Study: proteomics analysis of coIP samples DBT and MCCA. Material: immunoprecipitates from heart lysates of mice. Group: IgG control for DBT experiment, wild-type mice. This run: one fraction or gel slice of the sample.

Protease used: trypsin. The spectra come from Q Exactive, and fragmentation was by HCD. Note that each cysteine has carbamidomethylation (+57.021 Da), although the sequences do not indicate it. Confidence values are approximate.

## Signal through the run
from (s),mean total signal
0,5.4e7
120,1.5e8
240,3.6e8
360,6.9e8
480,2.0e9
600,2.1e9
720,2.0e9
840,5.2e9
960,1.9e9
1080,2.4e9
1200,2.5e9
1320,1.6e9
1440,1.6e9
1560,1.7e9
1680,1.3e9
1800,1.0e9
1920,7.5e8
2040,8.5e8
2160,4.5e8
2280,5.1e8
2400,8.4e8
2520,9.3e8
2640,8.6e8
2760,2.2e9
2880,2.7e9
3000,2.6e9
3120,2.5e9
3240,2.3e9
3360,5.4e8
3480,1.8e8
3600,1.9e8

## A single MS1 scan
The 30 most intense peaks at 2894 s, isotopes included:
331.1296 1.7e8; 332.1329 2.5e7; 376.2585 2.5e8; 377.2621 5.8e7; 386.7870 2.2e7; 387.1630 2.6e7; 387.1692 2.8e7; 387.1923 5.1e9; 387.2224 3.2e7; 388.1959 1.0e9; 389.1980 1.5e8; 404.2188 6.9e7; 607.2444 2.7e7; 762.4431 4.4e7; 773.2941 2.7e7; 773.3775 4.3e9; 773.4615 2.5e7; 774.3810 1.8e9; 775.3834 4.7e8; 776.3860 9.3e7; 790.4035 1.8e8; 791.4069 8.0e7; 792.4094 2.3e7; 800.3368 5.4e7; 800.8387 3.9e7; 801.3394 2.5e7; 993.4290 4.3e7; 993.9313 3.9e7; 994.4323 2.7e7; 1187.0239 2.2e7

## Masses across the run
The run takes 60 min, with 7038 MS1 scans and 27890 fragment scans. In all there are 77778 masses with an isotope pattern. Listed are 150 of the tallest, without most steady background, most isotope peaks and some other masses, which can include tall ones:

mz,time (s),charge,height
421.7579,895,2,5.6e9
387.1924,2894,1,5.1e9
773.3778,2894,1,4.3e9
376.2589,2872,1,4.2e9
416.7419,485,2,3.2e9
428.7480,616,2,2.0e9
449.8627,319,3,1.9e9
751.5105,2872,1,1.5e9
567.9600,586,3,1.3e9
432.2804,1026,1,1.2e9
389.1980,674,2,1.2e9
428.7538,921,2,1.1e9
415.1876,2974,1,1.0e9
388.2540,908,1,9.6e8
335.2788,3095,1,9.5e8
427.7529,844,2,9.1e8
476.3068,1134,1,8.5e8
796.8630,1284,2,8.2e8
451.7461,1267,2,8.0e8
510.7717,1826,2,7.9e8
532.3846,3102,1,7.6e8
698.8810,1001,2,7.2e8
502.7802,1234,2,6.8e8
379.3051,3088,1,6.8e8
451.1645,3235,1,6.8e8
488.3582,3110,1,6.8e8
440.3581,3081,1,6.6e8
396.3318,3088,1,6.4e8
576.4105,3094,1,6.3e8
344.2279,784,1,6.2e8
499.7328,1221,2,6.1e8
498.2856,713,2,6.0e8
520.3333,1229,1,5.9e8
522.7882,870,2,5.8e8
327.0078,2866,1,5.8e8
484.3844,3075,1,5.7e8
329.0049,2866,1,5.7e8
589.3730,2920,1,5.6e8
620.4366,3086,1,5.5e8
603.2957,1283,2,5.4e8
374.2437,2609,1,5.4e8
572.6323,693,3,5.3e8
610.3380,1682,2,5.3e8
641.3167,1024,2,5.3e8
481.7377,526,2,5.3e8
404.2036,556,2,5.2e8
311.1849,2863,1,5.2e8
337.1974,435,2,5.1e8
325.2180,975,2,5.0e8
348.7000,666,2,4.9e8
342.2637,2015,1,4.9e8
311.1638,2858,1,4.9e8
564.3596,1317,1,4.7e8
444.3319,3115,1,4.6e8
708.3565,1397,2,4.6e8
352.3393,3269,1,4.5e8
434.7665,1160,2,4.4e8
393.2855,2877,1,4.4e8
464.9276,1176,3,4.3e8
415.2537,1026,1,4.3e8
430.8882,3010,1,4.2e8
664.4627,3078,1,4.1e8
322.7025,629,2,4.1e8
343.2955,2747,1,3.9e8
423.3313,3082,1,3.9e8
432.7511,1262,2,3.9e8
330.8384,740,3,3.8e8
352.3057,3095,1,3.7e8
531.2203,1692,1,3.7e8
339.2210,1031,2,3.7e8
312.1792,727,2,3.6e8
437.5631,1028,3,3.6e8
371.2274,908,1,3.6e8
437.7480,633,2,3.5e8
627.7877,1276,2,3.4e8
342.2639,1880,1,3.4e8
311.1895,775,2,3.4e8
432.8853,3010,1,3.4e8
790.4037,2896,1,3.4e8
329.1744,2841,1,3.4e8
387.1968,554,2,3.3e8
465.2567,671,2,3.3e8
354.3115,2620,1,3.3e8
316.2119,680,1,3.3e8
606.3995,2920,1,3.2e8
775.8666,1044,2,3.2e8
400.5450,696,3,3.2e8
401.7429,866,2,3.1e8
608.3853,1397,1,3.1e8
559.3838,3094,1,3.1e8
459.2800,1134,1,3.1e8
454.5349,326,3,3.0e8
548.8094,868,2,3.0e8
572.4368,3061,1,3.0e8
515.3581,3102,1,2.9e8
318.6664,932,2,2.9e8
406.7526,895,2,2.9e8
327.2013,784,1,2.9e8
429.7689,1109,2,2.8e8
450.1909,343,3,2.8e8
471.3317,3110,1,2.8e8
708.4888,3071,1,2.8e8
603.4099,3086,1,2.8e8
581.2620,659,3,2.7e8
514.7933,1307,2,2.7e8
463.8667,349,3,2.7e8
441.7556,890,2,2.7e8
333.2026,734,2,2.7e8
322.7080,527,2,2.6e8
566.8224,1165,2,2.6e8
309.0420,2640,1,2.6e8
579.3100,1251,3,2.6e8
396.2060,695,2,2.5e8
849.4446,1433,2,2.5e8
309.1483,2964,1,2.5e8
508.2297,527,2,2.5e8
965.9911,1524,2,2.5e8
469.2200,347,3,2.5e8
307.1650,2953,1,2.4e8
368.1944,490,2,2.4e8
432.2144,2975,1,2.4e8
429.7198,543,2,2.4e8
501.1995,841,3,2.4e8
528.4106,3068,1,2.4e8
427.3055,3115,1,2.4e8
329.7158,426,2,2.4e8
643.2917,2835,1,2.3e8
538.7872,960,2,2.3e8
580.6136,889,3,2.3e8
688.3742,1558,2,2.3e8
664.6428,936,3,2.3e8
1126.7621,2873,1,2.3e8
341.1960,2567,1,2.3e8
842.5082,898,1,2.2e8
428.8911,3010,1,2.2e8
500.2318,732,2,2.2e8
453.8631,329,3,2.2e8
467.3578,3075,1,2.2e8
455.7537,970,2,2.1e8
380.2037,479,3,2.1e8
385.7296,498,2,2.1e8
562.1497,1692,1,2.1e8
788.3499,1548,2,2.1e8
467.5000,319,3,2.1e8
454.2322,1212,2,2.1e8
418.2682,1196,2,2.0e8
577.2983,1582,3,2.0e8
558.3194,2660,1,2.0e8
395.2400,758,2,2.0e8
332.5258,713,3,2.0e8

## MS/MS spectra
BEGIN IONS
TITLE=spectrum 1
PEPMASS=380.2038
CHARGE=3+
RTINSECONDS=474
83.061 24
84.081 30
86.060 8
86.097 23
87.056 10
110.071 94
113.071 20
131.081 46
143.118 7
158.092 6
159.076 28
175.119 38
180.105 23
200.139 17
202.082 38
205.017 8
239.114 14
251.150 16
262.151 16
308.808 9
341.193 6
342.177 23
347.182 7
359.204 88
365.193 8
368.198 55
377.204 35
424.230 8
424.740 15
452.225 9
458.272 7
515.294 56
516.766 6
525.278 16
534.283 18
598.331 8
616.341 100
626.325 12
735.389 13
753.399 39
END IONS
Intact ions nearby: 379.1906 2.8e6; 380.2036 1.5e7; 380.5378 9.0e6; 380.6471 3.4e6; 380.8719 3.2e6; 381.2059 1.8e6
Peak assignments: y1 at 175.119; y2 at 262.151; y3 at 359.204; y3(2+) at 180.105; y4 at 458.272; y5 at 515.294; y6 at 616.341; y7 at 753.399; y7(2+) at 377.204; y10(2+) at 534.283; b2 at 159.076; y1-NH3 at 158.092; y3-H2O at 341.193; y3-NH3 at 342.177; y6-H2O at 598.331; y7-H2O at 735.389; y8-H2O(2+) at 424.740; y10-H2O(2+) at 525.278; a2 at 131.081; int SN at 202.082; int HT at 239.114; int LH at 251.150; int NLH at 365.193; int SNLH at 452.225; Imm-L/I at 86.097; Imm-N at 87.056; Imm-H at 110.071
Best candidate: ASNLHTGVPSR, 0.99

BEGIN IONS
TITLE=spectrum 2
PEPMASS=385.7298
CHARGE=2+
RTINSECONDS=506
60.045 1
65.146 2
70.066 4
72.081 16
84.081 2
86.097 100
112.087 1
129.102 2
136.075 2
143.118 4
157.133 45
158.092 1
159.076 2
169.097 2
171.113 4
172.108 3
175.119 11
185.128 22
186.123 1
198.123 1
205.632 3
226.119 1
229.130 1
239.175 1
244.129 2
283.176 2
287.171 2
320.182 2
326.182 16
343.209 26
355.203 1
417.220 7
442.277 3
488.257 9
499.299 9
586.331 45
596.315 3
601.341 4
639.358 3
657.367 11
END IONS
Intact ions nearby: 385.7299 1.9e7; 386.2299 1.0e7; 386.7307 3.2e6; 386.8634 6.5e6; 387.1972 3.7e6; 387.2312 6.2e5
Peak assignments: y1 at 175.119; y3 at 343.209; y4 at 442.277; y5 at 499.299; y6 at 586.331; y7 at 657.367; b2 at 185.128; y1-NH3 at 158.092; y2-NH3 at 229.130; y3-NH3 at 326.182; y7-H2O at 639.358; y7-H2O(2+) at 320.182; a2 at 157.133; int AS at 159.076; int PA at 169.097; int SGV-H2O at 226.119; int SGV at 244.129; Imm-S at 60.045; Imm-P at 70.066; Imm-V at 72.081; Imm-L/I at 86.097; Imm-R-NH3 at 112.087
Best candidate: LASGVPAR, 0.99

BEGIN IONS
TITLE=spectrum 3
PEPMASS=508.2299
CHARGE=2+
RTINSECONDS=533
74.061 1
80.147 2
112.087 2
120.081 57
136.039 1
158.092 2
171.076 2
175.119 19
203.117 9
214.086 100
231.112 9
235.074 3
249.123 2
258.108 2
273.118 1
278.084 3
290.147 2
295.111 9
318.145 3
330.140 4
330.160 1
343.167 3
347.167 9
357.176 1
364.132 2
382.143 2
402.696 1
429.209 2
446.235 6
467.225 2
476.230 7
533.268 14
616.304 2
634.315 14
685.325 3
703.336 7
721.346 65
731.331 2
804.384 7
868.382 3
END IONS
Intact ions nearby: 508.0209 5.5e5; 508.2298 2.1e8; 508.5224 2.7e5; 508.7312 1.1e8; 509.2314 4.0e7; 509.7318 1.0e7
Peak assignments: y1 at 175.119; y2 at 290.147; y3 at 347.167; y4 at 446.235; y5 at 533.268; y6 at 634.315; y7 at 721.346; y8 at 868.382; b2 at 295.111; b3 at 382.143; y1-NH3 at 158.092; y2-NH3 at 273.118; y3-NH3 at 330.140; y4-NH3 at 429.209; y6-H2O at 616.304; y7-H2O at 703.336; y8-CH4SO at 804.384; b2-CH4SO at 231.112; b3-CH4SO at 318.145; b3-H2O at 364.132; precursor-CH4SO(2+) at 476.230; int M[+15.9949]S at 235.074; Imm-T at 74.061; Imm-R-NH3 at 112.087; Imm-F at 120.081
Best candidate: FM[+15.9949]STSVGDR, 0.99

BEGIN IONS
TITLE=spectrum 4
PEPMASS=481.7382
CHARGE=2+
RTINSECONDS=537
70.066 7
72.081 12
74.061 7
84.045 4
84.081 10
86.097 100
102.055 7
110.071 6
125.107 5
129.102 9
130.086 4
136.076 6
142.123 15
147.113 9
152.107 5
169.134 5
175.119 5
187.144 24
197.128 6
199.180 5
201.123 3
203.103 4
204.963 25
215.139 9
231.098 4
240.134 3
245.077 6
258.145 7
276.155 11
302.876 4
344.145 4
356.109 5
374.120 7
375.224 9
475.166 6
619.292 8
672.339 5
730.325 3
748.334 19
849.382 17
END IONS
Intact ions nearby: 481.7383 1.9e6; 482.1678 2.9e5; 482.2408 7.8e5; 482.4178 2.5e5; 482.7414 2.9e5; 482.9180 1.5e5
Peak assignments: y1 at 147.113; y2 at 276.155; y3 at 375.224; y5 at 619.292; y6 at 748.334; y7 at 849.382; b2 at 215.139; y1-H2O at 129.102; y1-NH3 at 130.086; y2-H2O at 258.145; y6-H2O at 730.325; b2-H2O at 197.128; a2 at 187.144; int TE-CO at 203.103; int TE at 231.098; int ED at 245.077; int DEV at 344.145; int EDE-H2O at 356.109; int EDE at 374.120; int TEDE at 475.166; Imm-V at 72.081; Imm-T at 74.061; Imm-E-H2O at 84.045; Imm-K-NH3 at 84.081; Imm-L/I at 86.097; Imm-E at 102.055
Best candidate: LTEDEVEK, 0.99

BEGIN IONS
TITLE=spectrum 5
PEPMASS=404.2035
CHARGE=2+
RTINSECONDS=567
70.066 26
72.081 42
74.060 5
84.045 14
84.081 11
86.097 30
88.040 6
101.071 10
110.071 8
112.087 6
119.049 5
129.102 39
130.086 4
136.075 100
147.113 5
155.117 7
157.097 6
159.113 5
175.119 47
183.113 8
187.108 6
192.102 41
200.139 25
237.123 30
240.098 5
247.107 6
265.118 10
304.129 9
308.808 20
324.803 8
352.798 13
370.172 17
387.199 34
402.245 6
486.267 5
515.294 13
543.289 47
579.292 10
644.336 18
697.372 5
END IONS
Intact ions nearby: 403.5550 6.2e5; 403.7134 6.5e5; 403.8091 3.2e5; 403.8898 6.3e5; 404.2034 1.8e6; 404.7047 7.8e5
Peak assignments: y1 at 175.119; y3 at 387.199; y4 at 486.267; y5 at 543.289; y6 at 644.336; b2 at 265.118; y3-NH3 at 370.172; b2-H2O at 247.107; b3-H2O at 304.129; a2 at 237.123; int GV-CO at 129.102; int GV at 157.097; Imm-P at 70.066; Imm-V at 72.081; Imm-T at 74.060; Imm-D at 88.040; Imm-R-NH3 at 112.087; Imm-Y at 136.075
Best candidate: YTGVPDR, 0.99

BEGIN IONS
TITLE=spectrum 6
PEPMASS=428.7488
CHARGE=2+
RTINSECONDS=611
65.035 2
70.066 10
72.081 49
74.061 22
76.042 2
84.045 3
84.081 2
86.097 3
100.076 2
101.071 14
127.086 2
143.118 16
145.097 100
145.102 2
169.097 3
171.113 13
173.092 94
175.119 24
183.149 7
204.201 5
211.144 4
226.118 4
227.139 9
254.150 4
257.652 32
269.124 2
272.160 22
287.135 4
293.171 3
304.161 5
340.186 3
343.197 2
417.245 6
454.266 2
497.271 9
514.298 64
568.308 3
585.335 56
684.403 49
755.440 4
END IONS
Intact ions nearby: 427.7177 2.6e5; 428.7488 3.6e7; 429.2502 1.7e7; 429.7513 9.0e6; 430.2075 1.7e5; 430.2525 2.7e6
Peak assignments: y1 at 175.119; y2 at 304.161; y3 at 417.245; y4 at 514.298; y4(2+) at 257.652; y5 at 585.335; y5(2+) at 293.171; y6 at 684.403; y7 at 755.440; b2 at 173.092; b3 at 272.160; b4 at 343.197; y2-NH3 at 287.135; y4-NH3 at 497.271; y5-NH3 at 568.308; b3-H2O at 254.150; a1 at 74.061; a2 at 145.097; int AV-CO at 143.118; int AP at 169.097; int AV at 171.113; int PI-CO at 183.149; int PI at 211.144; int PIE at 340.186; Imm-P at 70.066; Imm-V at 72.081; Imm-E-H2O at 84.045; Imm-L/I at 86.097
Best candidate: TAVAPIER, 0.99

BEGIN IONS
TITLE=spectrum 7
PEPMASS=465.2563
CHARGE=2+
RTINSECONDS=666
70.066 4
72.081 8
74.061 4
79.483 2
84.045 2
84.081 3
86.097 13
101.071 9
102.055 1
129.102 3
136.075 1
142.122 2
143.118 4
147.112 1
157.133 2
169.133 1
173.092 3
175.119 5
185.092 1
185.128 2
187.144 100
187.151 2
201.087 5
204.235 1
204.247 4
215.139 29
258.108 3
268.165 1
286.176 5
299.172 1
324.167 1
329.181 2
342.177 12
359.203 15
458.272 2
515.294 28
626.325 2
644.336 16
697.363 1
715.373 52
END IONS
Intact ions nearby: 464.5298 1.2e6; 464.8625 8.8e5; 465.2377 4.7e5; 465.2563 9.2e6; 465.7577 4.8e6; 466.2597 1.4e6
Peak assignments: y1 at 175.119; y3 at 359.203; y4 at 458.272; y5 at 515.294; y6 at 644.336; y7 at 715.373; b2 at 215.139; b3 at 286.176; y3-NH3 at 342.177; y6-H2O at 626.325; y7-H2O at 697.363; b3-H2O at 268.165; a1 at 74.061; a2 at 187.144; int LA-CO at 157.133; int AE-CO at 173.092; int PS at 185.092; int LA at 185.128; int AE at 201.087; int AEG at 258.108; Imm-P at 70.066; Imm-V at 72.081; Imm-E-H2O at 84.045; Imm-L/I at 86.097; Imm-E at 102.055
Best candidate: TLAEGVPSR, 0.99

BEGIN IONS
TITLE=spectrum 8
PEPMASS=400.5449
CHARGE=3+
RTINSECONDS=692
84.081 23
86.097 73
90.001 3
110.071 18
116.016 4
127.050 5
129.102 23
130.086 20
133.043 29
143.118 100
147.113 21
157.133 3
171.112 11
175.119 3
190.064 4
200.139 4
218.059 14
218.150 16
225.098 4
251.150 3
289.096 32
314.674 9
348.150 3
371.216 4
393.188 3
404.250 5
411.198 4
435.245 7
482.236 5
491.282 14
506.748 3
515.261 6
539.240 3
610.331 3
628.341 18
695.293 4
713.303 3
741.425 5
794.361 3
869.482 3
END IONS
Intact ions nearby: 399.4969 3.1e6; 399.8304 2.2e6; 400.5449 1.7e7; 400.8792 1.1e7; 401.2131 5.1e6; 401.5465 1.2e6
Peak assignments: y1 at 147.113; y2 at 218.150; y4 at 404.250; y5 at 491.282; y6 at 628.341; y6(2+) at 314.674; y7 at 741.425; y7(2+) at 371.216; y9 at 869.482; y9(2+) at 435.245; y10(2+) at 515.261; b2 at 171.112; y1-H2O at 129.102; y1-NH3 at 130.086; y2-H2O at 200.139; y6-H2O at 610.331; y10-NH3(2+) at 506.748; a2 at 143.118; int CG-CO at 190.064; int CG at 218.059; int HS at 225.098; int IH at 251.150; int CGA at 289.096; int HSSV at 411.198; Imm-K-NH3 at 84.081; Imm-L/I at 86.097; Imm-H at 110.071; Imm-C(cam) at 133.043
Best candidate: GLCGAIHSSVAK, 0.99

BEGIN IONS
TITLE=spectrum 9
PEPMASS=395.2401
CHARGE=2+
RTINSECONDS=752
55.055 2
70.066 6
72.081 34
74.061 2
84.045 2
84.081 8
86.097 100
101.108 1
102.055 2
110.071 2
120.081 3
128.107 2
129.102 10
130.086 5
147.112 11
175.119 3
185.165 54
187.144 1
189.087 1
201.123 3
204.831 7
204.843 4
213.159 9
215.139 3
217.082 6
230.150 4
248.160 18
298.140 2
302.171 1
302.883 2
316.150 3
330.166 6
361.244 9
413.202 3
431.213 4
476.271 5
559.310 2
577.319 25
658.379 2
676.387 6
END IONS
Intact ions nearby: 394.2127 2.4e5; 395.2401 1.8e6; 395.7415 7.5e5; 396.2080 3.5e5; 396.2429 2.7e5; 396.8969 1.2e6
Peak assignments: y1 at 147.112; y2 at 248.160; y3 at 361.244; y4 at 476.271; y5 at 577.319; y6 at 676.387; b2 at 213.159; y1-H2O at 129.102; y1-NH3 at 130.086; y2-H2O at 230.150; y5-H2O at 559.310; y6-H2O at 658.379; a2 at 185.165; int LT-CO at 187.144; int TD-CO at 189.087; int VT at 201.123; int LT at 215.139; int TD at 217.082; int VTD-H2O at 298.140; int VTD at 316.150; int TDL at 330.166; int TDLT at 431.213; Imm-V at 72.081; Imm-T at 74.061; Imm-K-NH3 at 84.081; Imm-L/I at 86.097; Imm-K at 101.108
Best candidate: LVTDLTK, 0.99

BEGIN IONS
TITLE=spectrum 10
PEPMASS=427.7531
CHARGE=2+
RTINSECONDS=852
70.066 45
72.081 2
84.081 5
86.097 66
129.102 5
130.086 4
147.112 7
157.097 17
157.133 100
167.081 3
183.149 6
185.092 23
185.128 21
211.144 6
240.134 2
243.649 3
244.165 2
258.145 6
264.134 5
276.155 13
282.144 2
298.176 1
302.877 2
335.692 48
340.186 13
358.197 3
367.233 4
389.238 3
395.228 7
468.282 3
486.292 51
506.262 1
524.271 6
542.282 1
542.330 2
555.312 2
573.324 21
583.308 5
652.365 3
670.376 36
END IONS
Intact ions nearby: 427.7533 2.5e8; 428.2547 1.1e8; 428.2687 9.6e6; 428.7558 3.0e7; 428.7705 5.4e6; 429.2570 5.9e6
Peak assignments: y1 at 147.112; y2 at 276.155; y3 at 389.238; y4 at 486.292; y4(2+) at 243.649; y5 at 573.324; y6 at 670.376; y6(2+) at 335.692; b2 at 185.128; y1-H2O at 129.102; y1-NH3 at 130.086; y2-H2O at 258.145; y4-H2O at 468.282; y5-H2O at 555.312; y6-H2O at 652.365; a2 at 157.133; int PS-CO at 157.097; int PS-H2O at 167.081; int LP-CO at 183.149; int PS at 185.092; int LP at 211.144; int PSP-H2O at 264.134; int PSP at 282.144; int LPS at 298.176; int PIE at 340.186; int LPSP at 395.228; int PSPIE at 524.271; Imm-P at 70.066; Imm-K-NH3 at 84.081; Imm-L/I at 86.097
Best candidate: ALPSPIEK, 0.99

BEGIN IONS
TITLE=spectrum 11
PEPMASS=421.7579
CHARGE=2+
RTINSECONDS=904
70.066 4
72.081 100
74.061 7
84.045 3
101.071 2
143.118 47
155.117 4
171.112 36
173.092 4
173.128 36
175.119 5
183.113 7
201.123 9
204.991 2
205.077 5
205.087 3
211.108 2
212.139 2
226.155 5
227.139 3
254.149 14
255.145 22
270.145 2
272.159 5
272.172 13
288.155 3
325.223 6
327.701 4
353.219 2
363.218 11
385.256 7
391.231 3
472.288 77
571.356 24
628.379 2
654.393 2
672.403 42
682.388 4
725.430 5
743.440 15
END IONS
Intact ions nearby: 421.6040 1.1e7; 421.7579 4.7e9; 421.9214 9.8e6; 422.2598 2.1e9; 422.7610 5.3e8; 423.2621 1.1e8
Peak assignments: y1 at 175.119; y2 at 272.172; y3 at 385.256; y4 at 472.288; y6 at 672.403; y7 at 743.440; b2 at 171.112; b3 at 272.159; y2-NH3 at 255.145; y6-H2O at 654.393; y6-H2O(2+) at 327.701; y7-H2O at 725.430; y7-H2O(2+) at 363.218; b3-H2O at 254.149; b4-H2O at 353.219; a2 at 143.118; int AT at 173.092; int TV-CO at 173.128; int TV-H2O at 183.113; int TV at 201.123; int TVS-H2O at 270.145; int TVS at 288.155; Imm-P at 70.066; Imm-V at 72.081; Imm-T at 74.061
Best candidate: VATVSLPR, 0.99

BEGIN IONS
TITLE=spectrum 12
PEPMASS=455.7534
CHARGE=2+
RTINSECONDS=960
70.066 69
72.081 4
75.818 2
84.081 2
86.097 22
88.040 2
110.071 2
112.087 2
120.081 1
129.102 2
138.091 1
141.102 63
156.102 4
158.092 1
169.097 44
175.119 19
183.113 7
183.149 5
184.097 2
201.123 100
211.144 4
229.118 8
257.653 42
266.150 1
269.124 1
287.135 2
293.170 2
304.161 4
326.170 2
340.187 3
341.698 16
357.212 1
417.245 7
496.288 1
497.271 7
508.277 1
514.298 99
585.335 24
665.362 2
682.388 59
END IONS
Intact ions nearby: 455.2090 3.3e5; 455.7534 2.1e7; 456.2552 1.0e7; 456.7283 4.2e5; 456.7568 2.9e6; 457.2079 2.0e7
Peak assignments: y1 at 175.119; y2 at 304.161; y3 at 417.245; y4 at 514.298; y4(2+) at 257.653; y5 at 585.335; y5(2+) at 293.170; y6 at 682.388; y6(2+) at 341.698; b2 at 229.118; b3 at 326.170; y1-NH3 at 158.092; y2-NH3 at 287.135; y4-H2O at 496.288; y4-NH3 at 497.271; y6-NH3 at 665.362; a1 at 88.040; a2 at 201.123; int PA-CO at 141.102; int PA at 169.097; int LP-CO at 183.149; int LP at 211.144; int PAP at 266.150; int PIE at 340.187; int PAPIE at 508.277; Imm-P at 70.066; Imm-L/I at 86.097; Imm-R-NH3 at 112.087
Best candidate: DLPAPIER, 0.99

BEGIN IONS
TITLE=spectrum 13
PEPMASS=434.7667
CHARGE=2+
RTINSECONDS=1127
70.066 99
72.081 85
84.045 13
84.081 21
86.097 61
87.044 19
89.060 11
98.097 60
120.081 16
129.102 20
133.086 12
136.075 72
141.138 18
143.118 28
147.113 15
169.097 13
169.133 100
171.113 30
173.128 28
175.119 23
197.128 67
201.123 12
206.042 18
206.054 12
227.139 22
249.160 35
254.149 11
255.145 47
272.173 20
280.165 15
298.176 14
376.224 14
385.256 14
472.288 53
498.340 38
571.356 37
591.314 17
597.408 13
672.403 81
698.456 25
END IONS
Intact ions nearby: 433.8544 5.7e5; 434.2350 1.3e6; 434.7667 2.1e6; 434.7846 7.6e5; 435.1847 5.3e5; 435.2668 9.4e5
Peak assignments: y1 at 175.119; y2 at 272.173; y4 at 472.288; y5 at 571.356; b2 at 201.123; b3 at 298.176; y2-NH3 at 255.145; b3-H2O at 280.165; a2 at 173.128; Imm-P at 70.066; Imm-V at 72.081; Imm-L/I at 86.097
Best candidate: LSPVISPR, 0.95

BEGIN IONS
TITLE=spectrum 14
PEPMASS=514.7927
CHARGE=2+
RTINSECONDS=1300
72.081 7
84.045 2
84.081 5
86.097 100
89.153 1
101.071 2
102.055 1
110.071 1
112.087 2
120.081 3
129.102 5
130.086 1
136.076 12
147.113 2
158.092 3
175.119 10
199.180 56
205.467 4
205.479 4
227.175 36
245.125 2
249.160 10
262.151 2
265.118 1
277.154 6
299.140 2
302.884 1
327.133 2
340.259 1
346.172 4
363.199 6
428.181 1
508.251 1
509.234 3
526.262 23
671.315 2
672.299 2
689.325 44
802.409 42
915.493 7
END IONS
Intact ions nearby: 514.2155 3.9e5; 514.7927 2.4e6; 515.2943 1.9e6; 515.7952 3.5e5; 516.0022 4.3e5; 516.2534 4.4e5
Peak assignments: y1 at 175.119; y2 at 262.151; y3 at 363.199; y4 at 526.262; y5 at 689.325; y6 at 802.409; y7 at 915.493; b2 at 227.175; b3 at 340.259; y1-NH3 at 158.092; y2-NH3 at 245.125; y3-NH3 at 346.172; y4-H2O at 508.251; y4-NH3 at 509.234; y5-H2O at 671.315; y5-NH3 at 672.299; a2 at 199.180; int IY-CO at 249.160; int YT at 265.118; int IY at 277.154; int YY-CO at 299.140; int YY at 327.133; int YYT at 428.181; Imm-L/I at 86.097; Imm-R-NH3 at 112.087; Imm-Y at 136.076
Best candidate: LLIYYTSR, 0.99

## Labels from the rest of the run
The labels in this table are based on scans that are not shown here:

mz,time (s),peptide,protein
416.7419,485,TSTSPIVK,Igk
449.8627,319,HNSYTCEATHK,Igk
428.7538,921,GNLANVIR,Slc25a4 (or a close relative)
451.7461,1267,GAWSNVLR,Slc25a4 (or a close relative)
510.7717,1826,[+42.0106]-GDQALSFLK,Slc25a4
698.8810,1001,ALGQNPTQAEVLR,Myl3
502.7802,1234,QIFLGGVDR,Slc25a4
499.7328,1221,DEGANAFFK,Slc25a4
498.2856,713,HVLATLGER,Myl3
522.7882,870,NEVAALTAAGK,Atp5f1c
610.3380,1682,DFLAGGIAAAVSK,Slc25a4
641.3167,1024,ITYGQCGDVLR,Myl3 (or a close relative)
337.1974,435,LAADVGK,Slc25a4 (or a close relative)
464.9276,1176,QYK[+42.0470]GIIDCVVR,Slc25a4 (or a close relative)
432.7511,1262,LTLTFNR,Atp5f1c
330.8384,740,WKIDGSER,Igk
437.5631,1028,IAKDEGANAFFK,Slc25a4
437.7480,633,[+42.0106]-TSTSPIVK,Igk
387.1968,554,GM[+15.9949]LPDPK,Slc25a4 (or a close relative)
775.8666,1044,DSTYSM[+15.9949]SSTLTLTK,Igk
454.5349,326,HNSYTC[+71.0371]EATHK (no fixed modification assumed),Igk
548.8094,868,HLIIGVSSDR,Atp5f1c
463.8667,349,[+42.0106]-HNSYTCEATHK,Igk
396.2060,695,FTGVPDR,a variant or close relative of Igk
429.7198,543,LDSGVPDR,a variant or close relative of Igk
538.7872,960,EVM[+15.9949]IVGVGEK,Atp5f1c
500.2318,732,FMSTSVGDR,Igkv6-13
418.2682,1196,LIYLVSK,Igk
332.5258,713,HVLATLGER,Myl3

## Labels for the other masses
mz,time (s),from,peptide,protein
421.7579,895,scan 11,VATVSLPR,"Trypsin (P00761) of Sus scrofa, a contaminant"
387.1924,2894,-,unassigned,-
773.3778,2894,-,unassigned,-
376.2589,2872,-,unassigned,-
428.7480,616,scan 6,TAVAPIER,Slc25a4 (or a close relative)
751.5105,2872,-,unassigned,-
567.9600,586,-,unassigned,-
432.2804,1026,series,"likely a PEG-type polymer or detergent, one of a series with steps of C2H4O",-
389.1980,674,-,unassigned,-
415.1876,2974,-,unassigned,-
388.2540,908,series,"likely a PEG-type polymer or detergent, one of a series with steps of C2H4O",-
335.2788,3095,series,"likely a PEG-type polymer or detergent, one of a series with steps of C2H4O",-
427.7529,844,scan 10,ALPSPIEK,Ig-like domain-containing protein (Q9D8L4)
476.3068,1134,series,"likely a PEG-type polymer or detergent, one of a series with steps of C2H4O",-
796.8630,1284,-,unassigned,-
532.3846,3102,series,"likely a PEG-type polymer or detergent, one of a series with steps of C2H4O",-
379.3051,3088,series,"likely a PEG-type polymer or detergent, one of a series with steps of C2H4O",-
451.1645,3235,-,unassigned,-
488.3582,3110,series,"likely a PEG-type polymer or detergent, one of a series with steps of C2H4O",-
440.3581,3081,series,"likely a PEG-type polymer or detergent, one of a series with steps of C2H4O",-
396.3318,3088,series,"likely a PEG-type polymer or detergent, one of a series with steps of C2H4O",-
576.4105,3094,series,"likely a PEG-type polymer or detergent, one of a series with steps of C2H4O",-
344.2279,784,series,"likely a PEG-type polymer or detergent, one of a series with steps of C2H4O",-
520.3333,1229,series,"likely a PEG-type polymer or detergent, one of a series with steps of C2H4O",-
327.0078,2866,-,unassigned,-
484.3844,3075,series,"likely a PEG-type polymer or detergent, one of a series with steps of C2H4O",-
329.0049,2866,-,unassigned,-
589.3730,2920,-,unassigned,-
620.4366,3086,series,"likely a PEG-type polymer or detergent, one of a series with steps of C2H4O",-
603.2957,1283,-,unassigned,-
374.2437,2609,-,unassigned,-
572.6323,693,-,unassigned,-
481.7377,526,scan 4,LTEDEVEK,Myl3
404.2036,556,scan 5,YTGVPDR,Ig kappa chain V-V region MOPC 21 (P01634) (or a close relative)
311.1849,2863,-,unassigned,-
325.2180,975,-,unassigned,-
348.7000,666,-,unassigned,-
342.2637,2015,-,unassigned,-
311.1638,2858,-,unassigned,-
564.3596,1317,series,"likely a PEG-type polymer or detergent, one of a series with steps of C2H4O",-
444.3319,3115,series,"likely a PEG-type polymer or detergent, one of a series with steps of C2H4O",-
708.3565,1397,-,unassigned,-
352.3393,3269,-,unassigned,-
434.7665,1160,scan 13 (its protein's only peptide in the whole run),LSPVISPR,Pde4d (rests on one peptide)
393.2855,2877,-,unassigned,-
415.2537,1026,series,"likely a PEG-type polymer or detergent, one of a series with steps of C2H4O",-
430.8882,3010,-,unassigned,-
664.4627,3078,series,"likely a PEG-type polymer or detergent, one of a series with steps of C2H4O",-
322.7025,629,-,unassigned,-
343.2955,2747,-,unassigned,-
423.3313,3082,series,"likely a PEG-type polymer or detergent, one of a series with steps of C2H4O",-
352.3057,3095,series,"likely a PEG-type polymer or detergent, one of a series with steps of C2H4O",-
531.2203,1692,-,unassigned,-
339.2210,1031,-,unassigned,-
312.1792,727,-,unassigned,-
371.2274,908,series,"likely a PEG-type polymer or detergent, one of a series with steps of C2H4O",-
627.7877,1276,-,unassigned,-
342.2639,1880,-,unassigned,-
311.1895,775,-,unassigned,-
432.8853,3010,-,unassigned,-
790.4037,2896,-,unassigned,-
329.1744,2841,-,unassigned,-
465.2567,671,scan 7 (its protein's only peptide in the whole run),TLAEGVPSR,Igkv12-44 (rests on one peptide)
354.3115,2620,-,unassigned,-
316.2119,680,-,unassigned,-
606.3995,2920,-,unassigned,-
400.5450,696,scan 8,GLCGAIHSSVAK,Atp5f1c
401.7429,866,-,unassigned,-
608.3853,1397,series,"likely a PEG-type polymer or detergent, one of a series with steps of C2H4O",-
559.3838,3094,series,"likely a PEG-type polymer or detergent, one of a series with steps of C2H4O",-
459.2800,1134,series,"likely a PEG-type polymer or detergent, one of a series with steps of C2H4O",-
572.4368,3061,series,"likely a PEG-type polymer or detergent, one of a series with steps of C2H4O",-
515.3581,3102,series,"likely a PEG-type polymer or detergent, one of a series with steps of C2H4O",-
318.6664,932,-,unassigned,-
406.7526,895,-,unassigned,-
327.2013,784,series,"likely a PEG-type polymer or detergent, one of a series with steps of C2H4O",-
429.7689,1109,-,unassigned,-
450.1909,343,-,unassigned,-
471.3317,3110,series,"likely a PEG-type polymer or detergent, one of a series with steps of C2H4O",-
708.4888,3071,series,"likely a PEG-type polymer or detergent, one of a series with steps of C2H4O",-
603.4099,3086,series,"likely a PEG-type polymer or detergent, one of a series with steps of C2H4O",-
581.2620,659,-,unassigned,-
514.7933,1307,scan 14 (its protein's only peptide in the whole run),LLIYYTSR,Ig kappa chain V-V region HP R16.7 (P01644) (rests on one peptide)
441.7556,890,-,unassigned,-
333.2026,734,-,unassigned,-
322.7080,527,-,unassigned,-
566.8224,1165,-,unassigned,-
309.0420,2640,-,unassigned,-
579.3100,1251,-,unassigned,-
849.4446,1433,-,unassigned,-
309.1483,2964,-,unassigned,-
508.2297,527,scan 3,FM[+15.9949]STSVGDR,Igkv6-13
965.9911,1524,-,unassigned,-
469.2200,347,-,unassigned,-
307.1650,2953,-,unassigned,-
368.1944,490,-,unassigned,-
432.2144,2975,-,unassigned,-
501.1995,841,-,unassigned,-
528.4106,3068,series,"likely a PEG-type polymer or detergent, one of a series with steps of C2H4O",-
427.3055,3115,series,"likely a PEG-type polymer or detergent, one of a series with steps of C2H4O",-
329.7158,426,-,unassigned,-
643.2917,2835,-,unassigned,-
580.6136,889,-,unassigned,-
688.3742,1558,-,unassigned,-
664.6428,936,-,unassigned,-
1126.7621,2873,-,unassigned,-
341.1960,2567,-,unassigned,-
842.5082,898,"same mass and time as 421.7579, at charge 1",VATVSLPR,"Trypsin (P00761) of Sus scrofa, a contaminant"
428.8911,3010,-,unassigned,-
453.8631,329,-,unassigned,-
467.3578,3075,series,"likely a PEG-type polymer or detergent, one of a series with steps of C2H4O",-
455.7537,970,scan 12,DLPAPIER,Ighg2a (or a close relative)
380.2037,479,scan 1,ASNLHTGVPSR,Igkv15-103
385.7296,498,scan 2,LASGVPAR,a variant or close relative of Igk
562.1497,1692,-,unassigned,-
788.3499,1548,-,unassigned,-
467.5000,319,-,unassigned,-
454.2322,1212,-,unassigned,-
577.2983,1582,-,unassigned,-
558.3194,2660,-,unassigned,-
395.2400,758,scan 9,LVTDLTK,"ALB of Bos taurus, a contaminant"

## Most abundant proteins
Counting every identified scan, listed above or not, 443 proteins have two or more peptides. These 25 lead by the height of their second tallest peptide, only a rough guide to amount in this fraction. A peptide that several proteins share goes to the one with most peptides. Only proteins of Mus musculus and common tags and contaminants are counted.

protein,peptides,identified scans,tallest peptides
"Igk protein (Igk, Q58EU8)",76,247,3.2e9 1.9e9 8.9e8
"ADP/ATP translocase 1 (Slc25a4, P48962)",39,176,2.0e9 1.1e9 1.1e9
"Myosin light chain 3 (Myl3, P09542)",25,99,7.2e8 6.0e8 5.3e8
"ATP synthase F(1) complex subunit gamma, mitochondrial (Atp5f1c, Q91VR2)",18,73,5.8e8 3.9e8 3.2e8
"Immunoglobulin heavy constant gamma 2A (Ighg2a, P01865) (or a close relative)",19,48,4.9e8 2.1e8 2.2e7
"Solute carrier family 25 member 3 (Slc25a3, Q8VEM8)",16,48,1.9e8 1.8e8 1.1e8
"Albumin (ALB, P02769, Bos taurus), a common contaminant",42,87,2.0e8 1.5e8 1.3e8
"Keratin, type I cytoskeletal 10 (KRT10, P13645, Homo sapiens), a common contaminant",32,71,2.4e8 1.5e8 9.2e7
"Keratin, type II cytoskeletal 1 (KRT1, P04264, Homo sapiens), a common contaminant",38,92,1.5e8 1.2e8 1.2e8
Ig-like domain-containing protein (Q9D8L4),15,56,9.1e8 1.2e8 1.2e8
"Enoyl-CoA delta isomerase 1, mitochondrial (Eci1, P42125)",14,52,1.3e8 1.1e8 6.7e7
"Troponin I, cardiac muscle (Tnni3, P48787)",17,51,1.5e8 1.1e8 1.0e8
Ig kappa chain V-II region 2S1.3 (P01629),7,13,4.6e8 1.1e8 1.6e7
"Trypsin (P00761, Sus scrofa), a common contaminant",12,72,5.6e9 1.0e8 2.0e7
"ATP synthase peripheral stalk subunit b, mitochondrial (Atp5pb, Q9CQQ7)",17,40,2.0e8 8.1e7 6.4e7
"Electron transfer flavoprotein subunit beta (Etfb, Q9DCW4)",16,33,8.0e7 7.9e7 6.6e7
"Cytochrome b-c1 complex subunit Rieske, mitochondrial (Uqcrfs1, Q9CR68)",11,26,1.2e8 7.7e7 6.1e7
"Immunoglobulin kappa variable 6-13 (Igkv6-13, A0A0G2JGY3)",7,14,2.5e8 7.4e7 5.5e7
"3-hydroxyacyl-CoA dehydrogenase type-2 (Hsd17b10, O08756)",17,39,1.2e8 7.0e7 4.6e7
"Immunoglobulin kappa variable 6-15 (Igkv6-15, A0A140T8M5)",4,5,1.5e8 6.8e7 7.7e6
"Ighg protein (Ighg, Q91Z05)",12,31,1.8e8 6.6e7 4.9e7
"ADP/ATP translocase 2 (Slc25a5, P51881)",11,18,8.1e7 6.6e7 6.5e7
"Keratin, type I cytoskeletal 9 (KRT9, P35527, Homo sapiens), a common contaminant",26,57,1.0e8 5.1e7 4.8e7
Anti-human Langerin 2G3 lambda chain (G0YP42),12,31,9.2e7 5.1e7 3.6e7
"Mitochondrial carnitine/acylcarnitine carrier protein (Slc25a20, Q9Z2Z6)",14,25,5.1e7 5.0e7 3.5e7